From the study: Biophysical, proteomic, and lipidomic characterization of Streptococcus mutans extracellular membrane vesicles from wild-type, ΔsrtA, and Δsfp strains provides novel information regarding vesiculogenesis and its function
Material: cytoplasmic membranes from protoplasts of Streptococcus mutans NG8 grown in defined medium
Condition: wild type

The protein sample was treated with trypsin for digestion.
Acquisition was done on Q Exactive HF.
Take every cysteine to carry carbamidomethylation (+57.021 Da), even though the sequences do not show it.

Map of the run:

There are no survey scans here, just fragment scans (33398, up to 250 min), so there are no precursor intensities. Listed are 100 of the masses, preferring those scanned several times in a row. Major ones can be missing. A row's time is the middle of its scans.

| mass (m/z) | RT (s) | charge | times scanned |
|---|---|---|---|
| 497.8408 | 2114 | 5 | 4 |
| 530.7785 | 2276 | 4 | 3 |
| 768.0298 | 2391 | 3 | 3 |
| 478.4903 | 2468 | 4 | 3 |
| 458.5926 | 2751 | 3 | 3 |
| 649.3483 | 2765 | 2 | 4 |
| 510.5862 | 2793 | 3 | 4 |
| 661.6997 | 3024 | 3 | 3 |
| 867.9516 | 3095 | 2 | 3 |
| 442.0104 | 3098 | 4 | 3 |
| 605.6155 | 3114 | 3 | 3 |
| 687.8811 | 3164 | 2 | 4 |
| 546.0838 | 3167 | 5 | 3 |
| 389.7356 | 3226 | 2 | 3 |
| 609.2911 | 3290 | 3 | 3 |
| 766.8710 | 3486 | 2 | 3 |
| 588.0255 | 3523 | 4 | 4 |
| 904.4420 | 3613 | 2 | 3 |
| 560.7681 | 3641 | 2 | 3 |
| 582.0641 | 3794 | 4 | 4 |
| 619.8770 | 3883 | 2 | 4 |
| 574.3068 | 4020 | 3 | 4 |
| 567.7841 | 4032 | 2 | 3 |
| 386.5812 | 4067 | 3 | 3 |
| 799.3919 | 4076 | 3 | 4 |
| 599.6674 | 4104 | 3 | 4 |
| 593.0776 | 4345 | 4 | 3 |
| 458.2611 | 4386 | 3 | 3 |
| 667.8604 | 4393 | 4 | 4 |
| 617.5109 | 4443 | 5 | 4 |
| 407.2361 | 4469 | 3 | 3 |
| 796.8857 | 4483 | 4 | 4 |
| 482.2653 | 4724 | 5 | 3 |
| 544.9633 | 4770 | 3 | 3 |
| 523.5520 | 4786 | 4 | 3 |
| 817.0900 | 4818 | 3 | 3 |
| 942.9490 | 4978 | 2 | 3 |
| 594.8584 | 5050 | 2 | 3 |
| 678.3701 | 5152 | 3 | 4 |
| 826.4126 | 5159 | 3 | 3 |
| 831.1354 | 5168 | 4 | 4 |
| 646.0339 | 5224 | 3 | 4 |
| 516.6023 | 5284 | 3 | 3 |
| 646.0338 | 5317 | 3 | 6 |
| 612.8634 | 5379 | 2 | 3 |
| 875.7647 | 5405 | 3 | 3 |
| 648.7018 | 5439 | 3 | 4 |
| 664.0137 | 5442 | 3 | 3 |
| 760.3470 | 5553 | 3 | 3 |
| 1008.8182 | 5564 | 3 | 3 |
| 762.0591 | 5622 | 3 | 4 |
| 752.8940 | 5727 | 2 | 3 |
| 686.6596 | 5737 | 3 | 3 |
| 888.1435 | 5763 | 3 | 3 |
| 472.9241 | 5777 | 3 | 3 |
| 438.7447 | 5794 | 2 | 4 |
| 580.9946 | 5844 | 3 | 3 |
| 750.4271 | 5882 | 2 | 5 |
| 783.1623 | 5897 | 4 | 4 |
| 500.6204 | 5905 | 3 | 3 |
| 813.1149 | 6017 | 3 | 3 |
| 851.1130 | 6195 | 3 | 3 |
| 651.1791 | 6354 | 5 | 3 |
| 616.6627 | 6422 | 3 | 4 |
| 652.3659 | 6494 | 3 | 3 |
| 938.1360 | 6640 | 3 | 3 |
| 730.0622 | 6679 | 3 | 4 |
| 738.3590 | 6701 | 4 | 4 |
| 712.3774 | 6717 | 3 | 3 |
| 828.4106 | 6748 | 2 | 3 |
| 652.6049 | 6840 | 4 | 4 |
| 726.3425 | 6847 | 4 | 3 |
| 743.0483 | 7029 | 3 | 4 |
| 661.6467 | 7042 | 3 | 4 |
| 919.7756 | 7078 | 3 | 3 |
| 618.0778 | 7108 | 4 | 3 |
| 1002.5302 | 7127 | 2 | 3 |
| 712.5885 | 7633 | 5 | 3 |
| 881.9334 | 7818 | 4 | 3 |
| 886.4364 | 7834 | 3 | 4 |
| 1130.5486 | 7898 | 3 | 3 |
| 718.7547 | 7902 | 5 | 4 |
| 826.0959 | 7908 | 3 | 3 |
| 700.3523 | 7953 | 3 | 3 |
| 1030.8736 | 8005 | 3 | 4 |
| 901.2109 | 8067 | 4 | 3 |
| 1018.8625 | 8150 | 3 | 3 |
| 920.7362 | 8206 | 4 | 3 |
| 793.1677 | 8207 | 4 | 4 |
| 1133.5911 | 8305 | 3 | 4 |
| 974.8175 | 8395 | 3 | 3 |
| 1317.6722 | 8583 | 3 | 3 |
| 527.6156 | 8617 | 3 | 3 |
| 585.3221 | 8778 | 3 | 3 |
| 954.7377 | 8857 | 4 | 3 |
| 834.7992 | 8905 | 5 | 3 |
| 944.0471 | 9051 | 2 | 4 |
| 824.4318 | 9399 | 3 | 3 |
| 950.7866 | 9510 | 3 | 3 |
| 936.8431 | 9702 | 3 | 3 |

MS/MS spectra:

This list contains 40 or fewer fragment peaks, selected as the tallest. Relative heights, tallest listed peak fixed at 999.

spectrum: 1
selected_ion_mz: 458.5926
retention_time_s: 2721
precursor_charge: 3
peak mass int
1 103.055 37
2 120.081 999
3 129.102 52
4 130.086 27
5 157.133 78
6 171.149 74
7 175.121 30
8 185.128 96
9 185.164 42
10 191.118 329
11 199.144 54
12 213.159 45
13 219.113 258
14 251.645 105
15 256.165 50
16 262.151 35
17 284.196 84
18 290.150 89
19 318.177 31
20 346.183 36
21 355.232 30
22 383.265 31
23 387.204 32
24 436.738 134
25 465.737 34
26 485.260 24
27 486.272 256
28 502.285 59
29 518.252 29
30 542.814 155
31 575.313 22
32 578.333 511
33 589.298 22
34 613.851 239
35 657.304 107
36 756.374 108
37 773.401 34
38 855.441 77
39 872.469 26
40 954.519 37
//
Peak assignments:
120.081: Imm-F
157.133: internal AL-CO
171.149: internal VV-CO
175.121: y1
185.128: internal AL
185.164: internal LV-CO
191.118: a2
199.144: internal VV
213.159: internal LV
219.113: b2
251.645: y4++
256.165: internal AAL
284.196: internal ALV
290.150: b3
346.183: y3
355.232: internal AALV
383.265: internal ALVV
387.204: y7++
436.738: y8++
485.260: y4-NH3
486.272: y9++
502.285: y4
542.814: y10++
578.333: y11++
613.851: y12++
657.304: y6-NH3
756.374: y7-NH3
773.401: y7
855.441: y8-NH3
872.469: y8
954.519: y9-NH3
Ranking:
#1 FAALVVVGDRNGR (very strong)
Protein: Small ribosomal subunit protein uS5 (rpsE, P59125)

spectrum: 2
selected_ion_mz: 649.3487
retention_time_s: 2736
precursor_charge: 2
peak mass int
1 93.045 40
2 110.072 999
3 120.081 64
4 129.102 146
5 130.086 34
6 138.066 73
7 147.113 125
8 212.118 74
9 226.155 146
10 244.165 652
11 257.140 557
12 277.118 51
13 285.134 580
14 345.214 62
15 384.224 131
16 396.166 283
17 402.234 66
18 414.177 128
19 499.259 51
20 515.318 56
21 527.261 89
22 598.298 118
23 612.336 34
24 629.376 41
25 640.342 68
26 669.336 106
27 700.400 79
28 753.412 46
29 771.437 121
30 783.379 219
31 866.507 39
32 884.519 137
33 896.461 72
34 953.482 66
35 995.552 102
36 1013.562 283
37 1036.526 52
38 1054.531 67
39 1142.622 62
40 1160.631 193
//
Peak assignments:
110.072: Imm-H
120.081: Imm-F
129.102: y1-H2O
130.086: y1-NH3
147.113: y1
226.155: y2-H2O
244.165: y2
257.140: a2
277.118: internal FE
285.134: b2
345.214: y3
384.224: y4-H2O
396.166: b3-H2O
402.234: y4
414.177: b3
515.318: y5
527.261: b4
598.298: b5
612.336: y6-NH3
640.342: p-H2O++
669.336: b6
700.400: y7
771.437: y8
783.379: b7
866.507: y9-H2O
884.519: y9
896.461: b8
953.482: b9
995.552: y10-H2O
1013.562: y10
1036.526: b10-H2O
1054.531: b10
1142.622: y11-H2O
1160.631: y11
Ranking:
#1 HFELAANIGTPK (very strong)
Protein: Phosphoenolpyruvate-protein phosphotransferase (ptsI, P45595)

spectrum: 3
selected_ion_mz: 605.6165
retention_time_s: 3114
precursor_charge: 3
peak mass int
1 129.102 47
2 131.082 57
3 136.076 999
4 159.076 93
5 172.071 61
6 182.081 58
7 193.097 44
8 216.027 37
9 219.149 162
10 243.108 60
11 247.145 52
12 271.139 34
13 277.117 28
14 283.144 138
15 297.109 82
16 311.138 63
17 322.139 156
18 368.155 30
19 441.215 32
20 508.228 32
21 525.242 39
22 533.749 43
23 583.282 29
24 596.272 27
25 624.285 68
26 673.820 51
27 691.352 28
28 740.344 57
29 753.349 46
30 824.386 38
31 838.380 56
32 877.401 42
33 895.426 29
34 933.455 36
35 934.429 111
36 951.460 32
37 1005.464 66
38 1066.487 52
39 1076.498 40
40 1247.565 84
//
Peak assignments:
131.082: a2
136.076: Imm-Y
159.076: b2
172.071: internal GN
182.081: y1
219.149: internal FV-CO
243.108: internal GNA
247.145: internal FV
271.139: internal VGN
283.144: internal YF-CO
297.109: y2
311.138: internal YF
322.139: b3
624.285: y12++
673.820: y13++
740.344: y6
877.401: y7
934.429: y8
1005.464: y9
1076.498: y10
1247.565: y12
Ranking:
#1 TGYFVGNAAGHSDKLDY (very strong)
Protein: Mid-cell-anchored protein Z (mapZ, Q8DVK9)

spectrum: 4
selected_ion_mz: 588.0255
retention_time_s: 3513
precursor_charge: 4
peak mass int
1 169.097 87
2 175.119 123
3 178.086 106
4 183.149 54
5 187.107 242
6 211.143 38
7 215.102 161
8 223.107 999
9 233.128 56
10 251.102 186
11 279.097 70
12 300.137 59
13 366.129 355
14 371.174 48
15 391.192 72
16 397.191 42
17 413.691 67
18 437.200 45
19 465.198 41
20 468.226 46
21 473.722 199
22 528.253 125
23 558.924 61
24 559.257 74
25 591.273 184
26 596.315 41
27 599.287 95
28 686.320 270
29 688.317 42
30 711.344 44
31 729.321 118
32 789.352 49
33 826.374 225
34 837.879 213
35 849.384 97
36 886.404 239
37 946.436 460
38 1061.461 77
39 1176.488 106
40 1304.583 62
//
Peak assignments:
169.097: internal PA
175.119: y1
183.149: internal LP-CO
187.107: internal DV-CO
211.143: internal LP
215.102: internal DV
223.107: a2
251.102: b2
279.097: internal YD
300.137: internal PAM
366.129: b3
371.174: internal PAMA
391.192: y3
397.191: internal PPAM
437.200: a4
465.198: b4
468.226: internal PPAMA
473.722: y8++
528.253: y4
558.924: y15+++
559.257: y15+++ iso1
591.273: y16+++
599.287: y5
686.320: y6
688.317: y12++
789.352: y14++
837.879: y15++
849.384: y7
886.404: y16++
946.436: y8
1061.461: y9
1176.488: y10
1304.583: y11
Ranking:
#1 SYDVLPPAMAKDDPYSAHTDR (very strong)
Protein: 2,3-bisphosphoglycerate-dependent phosphoglycerate mutase (gpmA, P59161)

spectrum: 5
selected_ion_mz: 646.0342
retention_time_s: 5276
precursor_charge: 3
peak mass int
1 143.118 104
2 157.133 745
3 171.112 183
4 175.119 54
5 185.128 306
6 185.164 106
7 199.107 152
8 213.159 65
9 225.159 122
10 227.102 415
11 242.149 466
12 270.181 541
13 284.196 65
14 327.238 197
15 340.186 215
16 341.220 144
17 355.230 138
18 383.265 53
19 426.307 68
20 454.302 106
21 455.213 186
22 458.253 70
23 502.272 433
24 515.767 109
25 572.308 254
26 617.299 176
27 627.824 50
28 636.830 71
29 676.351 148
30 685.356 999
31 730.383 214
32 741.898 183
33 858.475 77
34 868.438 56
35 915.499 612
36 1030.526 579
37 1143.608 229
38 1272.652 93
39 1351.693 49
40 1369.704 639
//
Peak assignments:
143.118: internal IG-CO
157.133: a2
171.112: internal IG
175.119: y1
185.128: b2
185.164: internal LV-CO
199.107: internal PE-CO
213.159: internal LV
227.102: internal PE
242.149: b3
270.181: internal GLV
284.196: internal IGL
327.238: a4
340.186: internal IPE
355.230: b4
383.265: internal IGLV
426.307: a5
454.302: b5
455.213: internal PELN(+0.98)
458.253: y9++
502.272: y5
515.767: y10++
572.308: y11++
617.299: y6
627.824: y12-H2O++
636.830: y12++
676.351: y13-H2O++
685.356: y13++
730.383: y7
741.898: y14++
858.475: y8
915.499: y9
1030.526: y10
1143.608: y11
1272.652: y12
1351.693: y13-H2O
1369.704: y13
Ranking:
#1 AIGLVIPELN(+0.98)GKLDGAAQR (very strong)
Protein: Glyceraldehyde-3-phosphate dehydrogenase (gapC, Q8DVV3)

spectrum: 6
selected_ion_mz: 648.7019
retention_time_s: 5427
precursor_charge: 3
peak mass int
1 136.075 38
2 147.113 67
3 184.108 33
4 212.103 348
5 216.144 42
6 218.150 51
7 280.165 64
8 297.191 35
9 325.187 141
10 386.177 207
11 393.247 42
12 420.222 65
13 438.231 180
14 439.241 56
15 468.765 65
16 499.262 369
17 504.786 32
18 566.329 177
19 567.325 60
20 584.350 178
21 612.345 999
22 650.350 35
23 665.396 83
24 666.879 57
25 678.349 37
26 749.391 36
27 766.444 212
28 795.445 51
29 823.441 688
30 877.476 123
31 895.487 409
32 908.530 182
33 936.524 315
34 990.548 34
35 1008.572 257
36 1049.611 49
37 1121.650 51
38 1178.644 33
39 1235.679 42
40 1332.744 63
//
Peak assignments:
136.075: Imm-Y
147.113: y1
184.108: internal PN-CO
212.103: internal PN
218.150: y2
325.187: internal IPN
386.177: b3
420.222: y4-H2O
438.231: y4
439.241: y8-H2O++
468.765: b8++
499.262: b4
504.786: y9++
566.329: y5
584.350: a5
612.345: b5
665.396: y6
666.879: y12++
766.444: y7
795.445: a7
823.441: b7
877.476: y8-H2O
895.487: y8
908.530: a8
936.524: b8
1008.572: y9
1049.611: b9
1121.650: y10
1178.644: b10
1332.744: y12
Ranking:
#1 RNDLIPNLLETVKGYAK (very strong)
Protein: LemA family protein (lemA, Q93D94)

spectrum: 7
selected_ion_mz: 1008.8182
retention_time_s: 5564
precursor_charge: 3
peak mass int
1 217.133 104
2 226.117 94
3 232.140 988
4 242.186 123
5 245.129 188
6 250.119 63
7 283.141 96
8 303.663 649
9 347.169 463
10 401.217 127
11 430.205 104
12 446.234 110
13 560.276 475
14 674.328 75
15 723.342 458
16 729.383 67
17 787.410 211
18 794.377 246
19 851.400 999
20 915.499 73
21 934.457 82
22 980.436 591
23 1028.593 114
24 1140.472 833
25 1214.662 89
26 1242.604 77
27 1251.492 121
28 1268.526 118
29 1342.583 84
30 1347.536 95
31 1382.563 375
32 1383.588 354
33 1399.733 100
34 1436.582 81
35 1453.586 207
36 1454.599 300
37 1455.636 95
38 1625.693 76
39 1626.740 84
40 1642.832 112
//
Peak assignments:
217.133: internal PF-CO
226.117: internal PQ
232.140: y2
242.186: b2
245.129: internal PF
283.141: internal PQG
347.169: y3
430.205: internal FPQG
446.234: y4
560.276: y5
674.328: internal PFPQGF
723.342: y6
794.377: y7
851.400: y8
915.499: b8
980.436: y9
1028.593: b9
1140.472: y10
1214.662: b10
1251.492: y11-NH3
1268.526: y11
1382.563: y12
1399.733: b13
1436.582: y13-NH3
1453.586: y13
1454.599: y13 iso1
1625.693: y15
Ranking:
#1 LKPFPQGFLWGGATAANQCEGAYNVDGR (very strong)
Protein: 6-phospho-beta-glucosidase (IGS65_002750, A0AAX1K4K0)

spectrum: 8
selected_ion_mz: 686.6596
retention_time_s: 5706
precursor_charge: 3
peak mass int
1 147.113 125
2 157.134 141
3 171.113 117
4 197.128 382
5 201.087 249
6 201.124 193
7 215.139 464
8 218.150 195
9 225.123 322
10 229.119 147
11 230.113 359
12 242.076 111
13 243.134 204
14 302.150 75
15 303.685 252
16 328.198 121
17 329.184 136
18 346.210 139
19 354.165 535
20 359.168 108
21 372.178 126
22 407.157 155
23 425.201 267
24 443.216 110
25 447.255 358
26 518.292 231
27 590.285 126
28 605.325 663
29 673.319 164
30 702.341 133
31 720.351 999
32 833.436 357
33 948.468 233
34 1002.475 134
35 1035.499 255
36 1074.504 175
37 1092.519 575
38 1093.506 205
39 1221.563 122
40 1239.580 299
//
Peak assignments:
147.113: y1
201.087: internal EA
201.124: y2-NH3
215.139: a2
218.150: y2
225.123: b2-H2O
229.119: internal DL
230.113: internal TQ
243.134: b2
328.198: y3-H2O
329.184: y3-NH3
346.210: y3
354.165: b3-H2O
372.178: b3
407.157: internal FGSD
425.201: b4-H2O
443.216: b4
447.255: y4
518.292: y5
590.285: b5
605.325: y6
673.319: b6-H2O
702.341: y7-H2O
720.351: y7
833.436: y8
948.468: y9
1035.499: y10
1074.504: y11-H2O
1092.519: y11
1221.563: y12-H2O
1239.580: y12
Ranking:
#1 ELEAFTQFGSDLDSATQAK (very strong)
Protein: ATP synthase subunit alpha (atpA, P95787)

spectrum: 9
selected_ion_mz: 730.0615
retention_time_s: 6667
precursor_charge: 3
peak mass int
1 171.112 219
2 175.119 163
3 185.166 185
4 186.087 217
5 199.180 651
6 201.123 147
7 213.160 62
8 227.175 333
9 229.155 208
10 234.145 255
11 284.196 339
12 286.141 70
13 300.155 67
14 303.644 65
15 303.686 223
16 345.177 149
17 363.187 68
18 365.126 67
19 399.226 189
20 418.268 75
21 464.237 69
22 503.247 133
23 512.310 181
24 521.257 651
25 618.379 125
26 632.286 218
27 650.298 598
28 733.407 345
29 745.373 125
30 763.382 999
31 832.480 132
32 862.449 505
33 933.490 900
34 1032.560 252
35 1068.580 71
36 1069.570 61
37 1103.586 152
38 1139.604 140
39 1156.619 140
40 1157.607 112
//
Peak assignments:
171.112: internal IG
185.166: internal VL-CO
199.180: a2
213.160: internal VL
227.175: b2
234.145: y2
284.196: b3
286.141: internal GID
300.155: internal LEG
345.177: y3-H2O
363.187: y3
399.226: internal IGID
464.237: y4
503.247: y5-H2O
512.310: b5
521.257: y5
632.286: y6-H2O
650.298: y6
745.373: y7-H2O
763.382: y7
862.449: y8
933.490: y9
1032.560: y10
1103.586: y11
1139.604: b12-NH3
1156.619: b12
Ranking:
#1 IIGIDLGTTNSAVAVLEGTESK (very strong)
Protein: Chaperone protein DnaK (dnaK, O06942)

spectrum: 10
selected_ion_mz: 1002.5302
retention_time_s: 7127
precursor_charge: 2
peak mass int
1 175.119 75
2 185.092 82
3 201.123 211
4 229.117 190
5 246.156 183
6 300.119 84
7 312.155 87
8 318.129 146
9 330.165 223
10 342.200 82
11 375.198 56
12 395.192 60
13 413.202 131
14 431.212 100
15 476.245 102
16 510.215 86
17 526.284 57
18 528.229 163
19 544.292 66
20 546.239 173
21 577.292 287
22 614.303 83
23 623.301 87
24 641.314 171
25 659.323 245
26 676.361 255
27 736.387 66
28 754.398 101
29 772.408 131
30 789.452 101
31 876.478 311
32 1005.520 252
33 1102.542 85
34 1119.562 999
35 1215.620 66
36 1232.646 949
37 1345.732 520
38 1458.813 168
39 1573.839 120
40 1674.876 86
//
Peak assignments:
175.119: y1
201.123: a2
229.117: b2
246.156: y2
300.119: internal TTD-H2O
312.155: b3-H2O
318.129: internal TTD
330.165: b3
342.200: internal DLL
375.198: y3
413.202: b4-H2O
431.212: b4
476.245: y4
528.229: b5-H2O
546.239: b5
577.292: y5
641.314: b6-H2O
659.323: b6
676.361: y6
754.398: b7-H2O
772.408: b7
789.452: y7
876.478: y8
1005.520: y9
1102.542: y10-NH3
1119.562: y10
1232.646: y11
1345.732: y12
1458.813: y13
1573.839: y14
1674.876: y15
Ranking:
#1 DLTTDLLINESIVTTEAR (very strong)
Protein: Large ribosomal subunit protein bL17 (rplQ, Q8DS37)

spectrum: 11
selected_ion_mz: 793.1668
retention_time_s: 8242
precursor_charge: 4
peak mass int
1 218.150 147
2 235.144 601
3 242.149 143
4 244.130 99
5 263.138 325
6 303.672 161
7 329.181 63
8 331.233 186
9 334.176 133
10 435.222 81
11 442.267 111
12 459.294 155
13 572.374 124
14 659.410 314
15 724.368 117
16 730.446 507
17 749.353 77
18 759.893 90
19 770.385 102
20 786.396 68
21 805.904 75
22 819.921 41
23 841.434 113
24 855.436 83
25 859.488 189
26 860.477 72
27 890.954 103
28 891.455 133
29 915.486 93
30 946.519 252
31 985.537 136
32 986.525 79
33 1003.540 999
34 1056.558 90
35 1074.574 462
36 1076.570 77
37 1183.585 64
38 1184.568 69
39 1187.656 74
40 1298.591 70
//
Peak assignments:
218.150: y2
235.144: a2
242.149: internal LQ
244.130: internal DK
263.138: b2
329.181: internal SLQ
331.233: y3
334.176: b3
435.222: b4
442.267: y4-NH3
459.294: y4
572.374: y5
659.410: y6
730.446: y7
770.385: b13++
819.921: b14++
855.436: b15++
859.488: y8
890.954: b16++
891.455: b16++ iso1
946.519: y9
985.537: y10-H2O
986.525: y10-NH3
1003.540: y10
1056.558: y11-H2O
1074.574: y11
1187.656: y12
1298.591: b11
Ranking:
#1 VYATYTQEQVDKIVAAMALAGSEASLQLAK (very strong)
Protein: Aldehyde-alcohol dehydrogenase (adhE, A0AAX1K2M4)

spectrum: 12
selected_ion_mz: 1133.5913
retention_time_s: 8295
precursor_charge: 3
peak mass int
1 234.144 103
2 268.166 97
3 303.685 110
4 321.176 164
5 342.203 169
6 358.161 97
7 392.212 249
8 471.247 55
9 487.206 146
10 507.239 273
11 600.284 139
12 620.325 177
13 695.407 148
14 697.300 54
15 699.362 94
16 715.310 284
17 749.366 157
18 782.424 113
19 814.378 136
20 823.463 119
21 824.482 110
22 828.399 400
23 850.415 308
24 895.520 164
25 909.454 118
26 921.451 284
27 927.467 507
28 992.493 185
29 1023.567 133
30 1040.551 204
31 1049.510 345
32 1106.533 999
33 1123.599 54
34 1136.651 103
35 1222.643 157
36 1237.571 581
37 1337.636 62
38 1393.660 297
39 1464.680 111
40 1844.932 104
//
Peak assignments:
234.144: y2
268.166: internal PVA
321.176: y3
342.203: b3
358.161: internal EDL
392.212: y4
471.247: b4
487.206: internal IEED
507.239: y5
600.284: b5
620.325: y6
697.300: b6-H2O
715.310: b6
749.366: y7
828.399: b7
850.415: y8
909.454: b8-H2O
921.451: y9
927.467: b8
992.493: y10
1040.551: b9
1049.510: y11
1106.533: y12
1123.599: b10-H2O
1222.643: b11-H2O
1237.571: y13
1393.660: y15
1464.680: y16
1844.932: y20
Ranking:
#1 DLIEEDLVITVADKPVALAGVMGGAATEIDASSK (very strong)
Protein: Phenylalanine--tRNA ligase beta subunit (pheT, Q8CWX2)

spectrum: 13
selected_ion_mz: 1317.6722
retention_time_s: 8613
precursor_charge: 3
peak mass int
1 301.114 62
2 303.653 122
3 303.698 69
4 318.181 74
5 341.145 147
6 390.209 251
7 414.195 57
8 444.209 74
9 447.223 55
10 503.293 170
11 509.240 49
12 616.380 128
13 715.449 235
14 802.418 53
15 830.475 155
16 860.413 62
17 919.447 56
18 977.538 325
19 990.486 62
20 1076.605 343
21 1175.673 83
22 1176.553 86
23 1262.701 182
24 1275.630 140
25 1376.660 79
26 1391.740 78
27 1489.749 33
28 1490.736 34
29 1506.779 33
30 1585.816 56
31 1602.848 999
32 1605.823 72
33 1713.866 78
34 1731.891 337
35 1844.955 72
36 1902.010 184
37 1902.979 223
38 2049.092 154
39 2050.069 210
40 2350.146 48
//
Peak assignments:
301.114: internal NDA
318.181: internal IFG
341.145: internal EPN
390.209: y3
414.195: internal LNDA
444.209: internal TLND
447.223: internal DAIF
503.293: y4
616.380: y5
715.449: y6
830.475: y7
919.447: b8
977.538: y8
990.486: b9
1076.605: y9
1175.673: y10
1176.553: b11
1262.701: y11
1275.630: b12
1376.660: b13
1391.740: y12
1489.749: b14
1585.816: b15-H2O
1602.848: y14
1713.866: y15-H2O
1731.891: y15
1844.955: y16
1902.010: y17
1902.979: b18
2049.092: y18
Ranking:
#1 LFDQTGKEAGEVTLNDAIFGIEPNESVVFDVIISQR (very strong)
Protein: Large ribosomal subunit protein uL4 (rplD, A0AAX1K1J5)

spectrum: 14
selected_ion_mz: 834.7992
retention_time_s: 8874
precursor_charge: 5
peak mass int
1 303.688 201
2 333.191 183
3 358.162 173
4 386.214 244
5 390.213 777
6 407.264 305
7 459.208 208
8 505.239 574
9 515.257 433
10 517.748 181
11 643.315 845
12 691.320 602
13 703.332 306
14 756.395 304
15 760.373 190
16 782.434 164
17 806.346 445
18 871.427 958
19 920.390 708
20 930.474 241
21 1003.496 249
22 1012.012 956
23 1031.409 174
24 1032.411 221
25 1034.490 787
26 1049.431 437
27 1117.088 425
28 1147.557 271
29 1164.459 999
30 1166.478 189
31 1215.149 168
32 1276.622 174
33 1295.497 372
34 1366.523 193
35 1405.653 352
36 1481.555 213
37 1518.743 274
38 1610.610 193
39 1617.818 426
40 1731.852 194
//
Peak assignments:
333.191: y2
358.162: internal IED
386.214: b4
390.213: y3
459.208: internal TIED
505.239: y4
515.257: b5
517.748: b9++
643.315: b6
691.320: y5
703.332: b12++
756.395: b7
806.346: y6
871.427: b8
920.390: y7
930.474: b16++
1003.496: b17-NH3++
1012.012: b17++
1032.411: y8-NH3
1034.490: b9
1049.431: y8
1164.459: y9
1215.149: b21-H2O++
1276.622: b11
1295.497: y10
1405.653: b12
1481.555: y12
1518.743: b13
1610.610: y13
1617.818: b14
1731.852: b15
Ranking:
#1 RSAAEQIDYIEELVNKYPIITIEDAMDENDWDGWK (very strong)
Protein: Enolase (eno, Q8DTS9)

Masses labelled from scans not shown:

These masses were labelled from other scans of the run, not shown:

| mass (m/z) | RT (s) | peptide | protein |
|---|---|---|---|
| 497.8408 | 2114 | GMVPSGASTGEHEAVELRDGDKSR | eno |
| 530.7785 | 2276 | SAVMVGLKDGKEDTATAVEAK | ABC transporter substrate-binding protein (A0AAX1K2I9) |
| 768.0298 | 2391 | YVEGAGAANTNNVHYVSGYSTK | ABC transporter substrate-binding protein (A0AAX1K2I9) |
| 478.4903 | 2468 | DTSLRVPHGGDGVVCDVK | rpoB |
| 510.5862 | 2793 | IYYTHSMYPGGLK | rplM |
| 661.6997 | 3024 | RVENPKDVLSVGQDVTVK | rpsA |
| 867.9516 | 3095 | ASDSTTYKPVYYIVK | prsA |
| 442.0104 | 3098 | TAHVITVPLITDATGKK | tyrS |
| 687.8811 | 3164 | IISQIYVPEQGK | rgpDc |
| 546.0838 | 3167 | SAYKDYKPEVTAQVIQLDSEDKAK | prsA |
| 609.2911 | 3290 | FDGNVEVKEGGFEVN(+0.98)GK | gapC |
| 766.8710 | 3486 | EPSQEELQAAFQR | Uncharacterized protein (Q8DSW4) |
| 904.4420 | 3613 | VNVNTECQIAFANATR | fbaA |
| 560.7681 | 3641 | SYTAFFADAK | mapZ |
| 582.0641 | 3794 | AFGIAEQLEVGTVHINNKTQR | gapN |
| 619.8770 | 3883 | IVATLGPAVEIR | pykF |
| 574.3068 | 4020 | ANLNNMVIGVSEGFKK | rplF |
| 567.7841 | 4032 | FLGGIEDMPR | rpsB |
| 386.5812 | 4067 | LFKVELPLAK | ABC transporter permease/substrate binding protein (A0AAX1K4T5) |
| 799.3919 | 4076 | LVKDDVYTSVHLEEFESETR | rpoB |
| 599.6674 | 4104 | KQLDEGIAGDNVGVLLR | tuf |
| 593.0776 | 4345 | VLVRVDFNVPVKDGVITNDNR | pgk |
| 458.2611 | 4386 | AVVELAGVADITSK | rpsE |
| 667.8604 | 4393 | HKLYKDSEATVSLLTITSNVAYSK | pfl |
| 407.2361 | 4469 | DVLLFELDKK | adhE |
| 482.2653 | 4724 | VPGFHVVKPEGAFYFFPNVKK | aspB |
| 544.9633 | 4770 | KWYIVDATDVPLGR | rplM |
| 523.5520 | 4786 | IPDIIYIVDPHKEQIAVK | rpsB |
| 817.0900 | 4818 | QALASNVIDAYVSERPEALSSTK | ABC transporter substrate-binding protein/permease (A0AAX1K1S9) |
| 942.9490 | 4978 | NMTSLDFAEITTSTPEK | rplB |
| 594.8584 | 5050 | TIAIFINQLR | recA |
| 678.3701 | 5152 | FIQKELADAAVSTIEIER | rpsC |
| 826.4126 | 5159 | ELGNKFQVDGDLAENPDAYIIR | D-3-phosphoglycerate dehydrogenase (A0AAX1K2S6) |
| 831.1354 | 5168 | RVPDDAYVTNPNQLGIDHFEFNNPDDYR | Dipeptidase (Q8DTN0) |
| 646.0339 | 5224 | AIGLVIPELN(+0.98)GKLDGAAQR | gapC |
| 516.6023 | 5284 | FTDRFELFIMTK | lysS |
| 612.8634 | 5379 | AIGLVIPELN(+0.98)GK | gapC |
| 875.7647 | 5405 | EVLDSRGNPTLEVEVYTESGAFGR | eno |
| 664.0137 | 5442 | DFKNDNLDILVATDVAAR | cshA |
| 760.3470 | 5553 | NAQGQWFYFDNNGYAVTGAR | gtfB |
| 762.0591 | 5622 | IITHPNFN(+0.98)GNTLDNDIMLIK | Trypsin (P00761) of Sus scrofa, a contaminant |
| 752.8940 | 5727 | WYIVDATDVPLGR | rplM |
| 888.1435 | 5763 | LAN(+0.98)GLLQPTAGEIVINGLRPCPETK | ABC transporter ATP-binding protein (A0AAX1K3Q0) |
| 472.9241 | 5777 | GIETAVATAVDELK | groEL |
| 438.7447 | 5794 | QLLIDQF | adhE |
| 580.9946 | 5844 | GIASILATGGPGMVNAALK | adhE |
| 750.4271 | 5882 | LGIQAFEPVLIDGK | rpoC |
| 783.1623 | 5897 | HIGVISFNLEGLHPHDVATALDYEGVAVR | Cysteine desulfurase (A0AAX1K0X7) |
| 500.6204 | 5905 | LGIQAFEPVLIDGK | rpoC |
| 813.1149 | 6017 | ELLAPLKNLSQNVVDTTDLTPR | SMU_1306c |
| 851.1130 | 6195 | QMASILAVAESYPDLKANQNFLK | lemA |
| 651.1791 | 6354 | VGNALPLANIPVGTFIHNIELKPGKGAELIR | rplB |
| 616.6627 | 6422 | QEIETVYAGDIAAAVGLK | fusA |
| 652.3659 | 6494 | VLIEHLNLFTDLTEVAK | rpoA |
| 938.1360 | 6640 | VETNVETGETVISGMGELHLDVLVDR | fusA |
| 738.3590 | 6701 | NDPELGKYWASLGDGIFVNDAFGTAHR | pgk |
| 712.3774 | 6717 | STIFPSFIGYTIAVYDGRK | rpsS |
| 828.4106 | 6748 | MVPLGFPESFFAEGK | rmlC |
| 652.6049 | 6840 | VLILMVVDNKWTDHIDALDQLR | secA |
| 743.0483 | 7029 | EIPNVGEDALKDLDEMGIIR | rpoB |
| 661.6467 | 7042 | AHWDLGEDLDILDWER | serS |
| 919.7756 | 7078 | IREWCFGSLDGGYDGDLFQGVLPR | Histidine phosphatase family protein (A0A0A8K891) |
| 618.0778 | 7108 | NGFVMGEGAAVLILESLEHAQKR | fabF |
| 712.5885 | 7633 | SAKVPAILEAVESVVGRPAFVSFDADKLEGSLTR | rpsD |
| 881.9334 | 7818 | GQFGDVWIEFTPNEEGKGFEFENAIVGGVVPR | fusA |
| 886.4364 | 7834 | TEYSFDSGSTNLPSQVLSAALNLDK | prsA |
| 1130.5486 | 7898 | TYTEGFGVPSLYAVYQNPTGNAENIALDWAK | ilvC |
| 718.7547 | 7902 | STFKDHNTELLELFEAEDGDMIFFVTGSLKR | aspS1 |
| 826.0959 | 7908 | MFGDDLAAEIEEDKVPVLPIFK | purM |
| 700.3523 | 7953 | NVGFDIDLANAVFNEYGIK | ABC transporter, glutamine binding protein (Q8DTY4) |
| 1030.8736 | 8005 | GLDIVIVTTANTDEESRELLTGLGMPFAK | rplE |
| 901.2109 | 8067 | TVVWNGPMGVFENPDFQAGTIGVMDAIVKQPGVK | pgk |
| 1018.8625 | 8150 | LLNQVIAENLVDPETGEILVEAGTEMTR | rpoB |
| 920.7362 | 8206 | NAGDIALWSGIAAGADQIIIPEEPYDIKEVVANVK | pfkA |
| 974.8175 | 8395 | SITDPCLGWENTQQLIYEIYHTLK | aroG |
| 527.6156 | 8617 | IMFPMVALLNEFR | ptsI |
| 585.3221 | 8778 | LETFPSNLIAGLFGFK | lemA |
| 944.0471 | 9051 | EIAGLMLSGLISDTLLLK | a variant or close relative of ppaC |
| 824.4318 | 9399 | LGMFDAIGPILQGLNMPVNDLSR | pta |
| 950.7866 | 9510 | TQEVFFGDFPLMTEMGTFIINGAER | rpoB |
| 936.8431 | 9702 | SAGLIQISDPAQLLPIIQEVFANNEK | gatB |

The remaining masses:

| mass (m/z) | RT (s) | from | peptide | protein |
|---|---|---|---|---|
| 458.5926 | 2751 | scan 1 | FAALVVVGDRNGR | rpsE |
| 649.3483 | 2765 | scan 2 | HFELAANIGTPK | ptsI |
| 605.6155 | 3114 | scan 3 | TGYFVGNAAGHSDKLDY | mapZ |
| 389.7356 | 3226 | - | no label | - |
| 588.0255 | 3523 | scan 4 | SYDVLPPAMAKDDPYSAHTDR | gpmA |
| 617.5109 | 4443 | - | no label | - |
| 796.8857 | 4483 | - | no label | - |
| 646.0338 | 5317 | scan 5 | AIGLVIPELN(+0.98)GKLDGAAQR | gapC |
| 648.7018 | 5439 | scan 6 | RNDLIPNLLETVKGYAK | lemA |
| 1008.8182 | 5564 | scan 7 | LKPFPQGFLWGGATAANQCEGAYNVDGR | 6-phospho-beta-glucosidase (A0AAX1K4K0) |
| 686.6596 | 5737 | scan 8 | ELEAFTQFGSDLDSATQAK | atpA |
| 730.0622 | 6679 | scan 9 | IIGIDLGTTNSAVAVLEGTESK | dnaK |
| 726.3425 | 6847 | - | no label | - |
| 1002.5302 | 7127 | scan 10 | DLTTDLLINESIVTTEAR | rplQ |
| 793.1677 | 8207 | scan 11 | VYATYTQEQVDKIVAAMALAGSEASLQLAK | adhE |
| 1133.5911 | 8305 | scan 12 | DLIEEDLVITVADKPVALAGVMGGAATEIDASSK | pheT |
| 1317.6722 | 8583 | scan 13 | LFDQTGKEAGEVTLNDAIFGIEPNESVVFDVIISQR | rplD |
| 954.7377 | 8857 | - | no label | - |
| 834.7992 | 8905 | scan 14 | RSAAEQIDYIEELVNKYPIITIEDAMDENDWDGWK | eno |

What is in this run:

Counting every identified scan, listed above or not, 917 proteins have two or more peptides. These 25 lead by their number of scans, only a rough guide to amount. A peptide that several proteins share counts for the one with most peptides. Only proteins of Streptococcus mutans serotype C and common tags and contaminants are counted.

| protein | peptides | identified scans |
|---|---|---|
| Glyceraldehyde-3-phosphate dehydrogenase (gapC, Q8DVV3) | 50 | 1180 |
| Enolase (eno, Q8DTS9) | 53 | 881 |
| Aldehyde-alcohol dehydrogenase (adhE, A0AAX1K2M4) | 83 | 587 |
| Elongation factor Tu (tuf, P72483) | 32 | 376 |
| DNA-directed RNA polymerase subunit beta' (rpoC, Q8DS47) | 92 | 285 |
| Elongation factor G (fusA, Q8DVV4) | 58 | 271 |
| 2,3-bisphosphoglycerate-dependent phosphoglycerate mutase (gpmA, P59161) | 29 | 256 |
| Chaperonin GroEL (groEL, Q8CWW6) | 54 | 249 |
| Formate acetyltransferase (pfl, Q59934) | 64 | 248 |
| DNA-directed RNA polymerase subunit beta (rpoB, Q8DS46) | 65 | 215 |
| Phosphoenolpyruvate-protein phosphotransferase (ptsI, P45595) | 43 | 209 |
| L-lactate dehydrogenase (ldh, P26283) | 22 | 200 |
| Pyruvate kinase (pykF, Q8DTX7) | 39 | 196 |
| Phosphoglycerate kinase (pgk, Q8DVV2) | 47 | 189 |
| Glucose-6-phosphate isomerase (pgi, Q9X670) | 40 | 170 |
| Glucosyltransferase-I (gtfB, P08987) | 64 | 165 |
| Phenylalanine--tRNA ligase beta subunit (pheT, Q8CWX2) | 46 | 153 |
| ATP-dependent zinc metalloprotease FtsH (ftsH, Q8DWM7) | 44 | 145 |
| NADP-dependent glyceraldehyde-3-phosphate dehydrogenase (gapN, Q59931) | 37 | 144 |
| ATP synthase subunit beta (atpD, P95789) | 43 | 139 |
| Phosphoglucomutase (IGS65_002860, A0AAX1K4R5) | 41 | 129 |
| Phosphoenolpyruvate carboxylase (ppc, Q8DV10) | 54 | 128 |
| Ketol-acid reductoisomerase (NADP(+)) (ilvC, Q8DW43) | 32 | 128 |
| Small ribosomal subunit protein uS2 (rpsB, Q8DS11) | 28 | 128 |
| 3-oxoacyl-[acyl-carrier-protein] synthase 2 (fabF, A0AAX1K2D4) | 29 | 120 |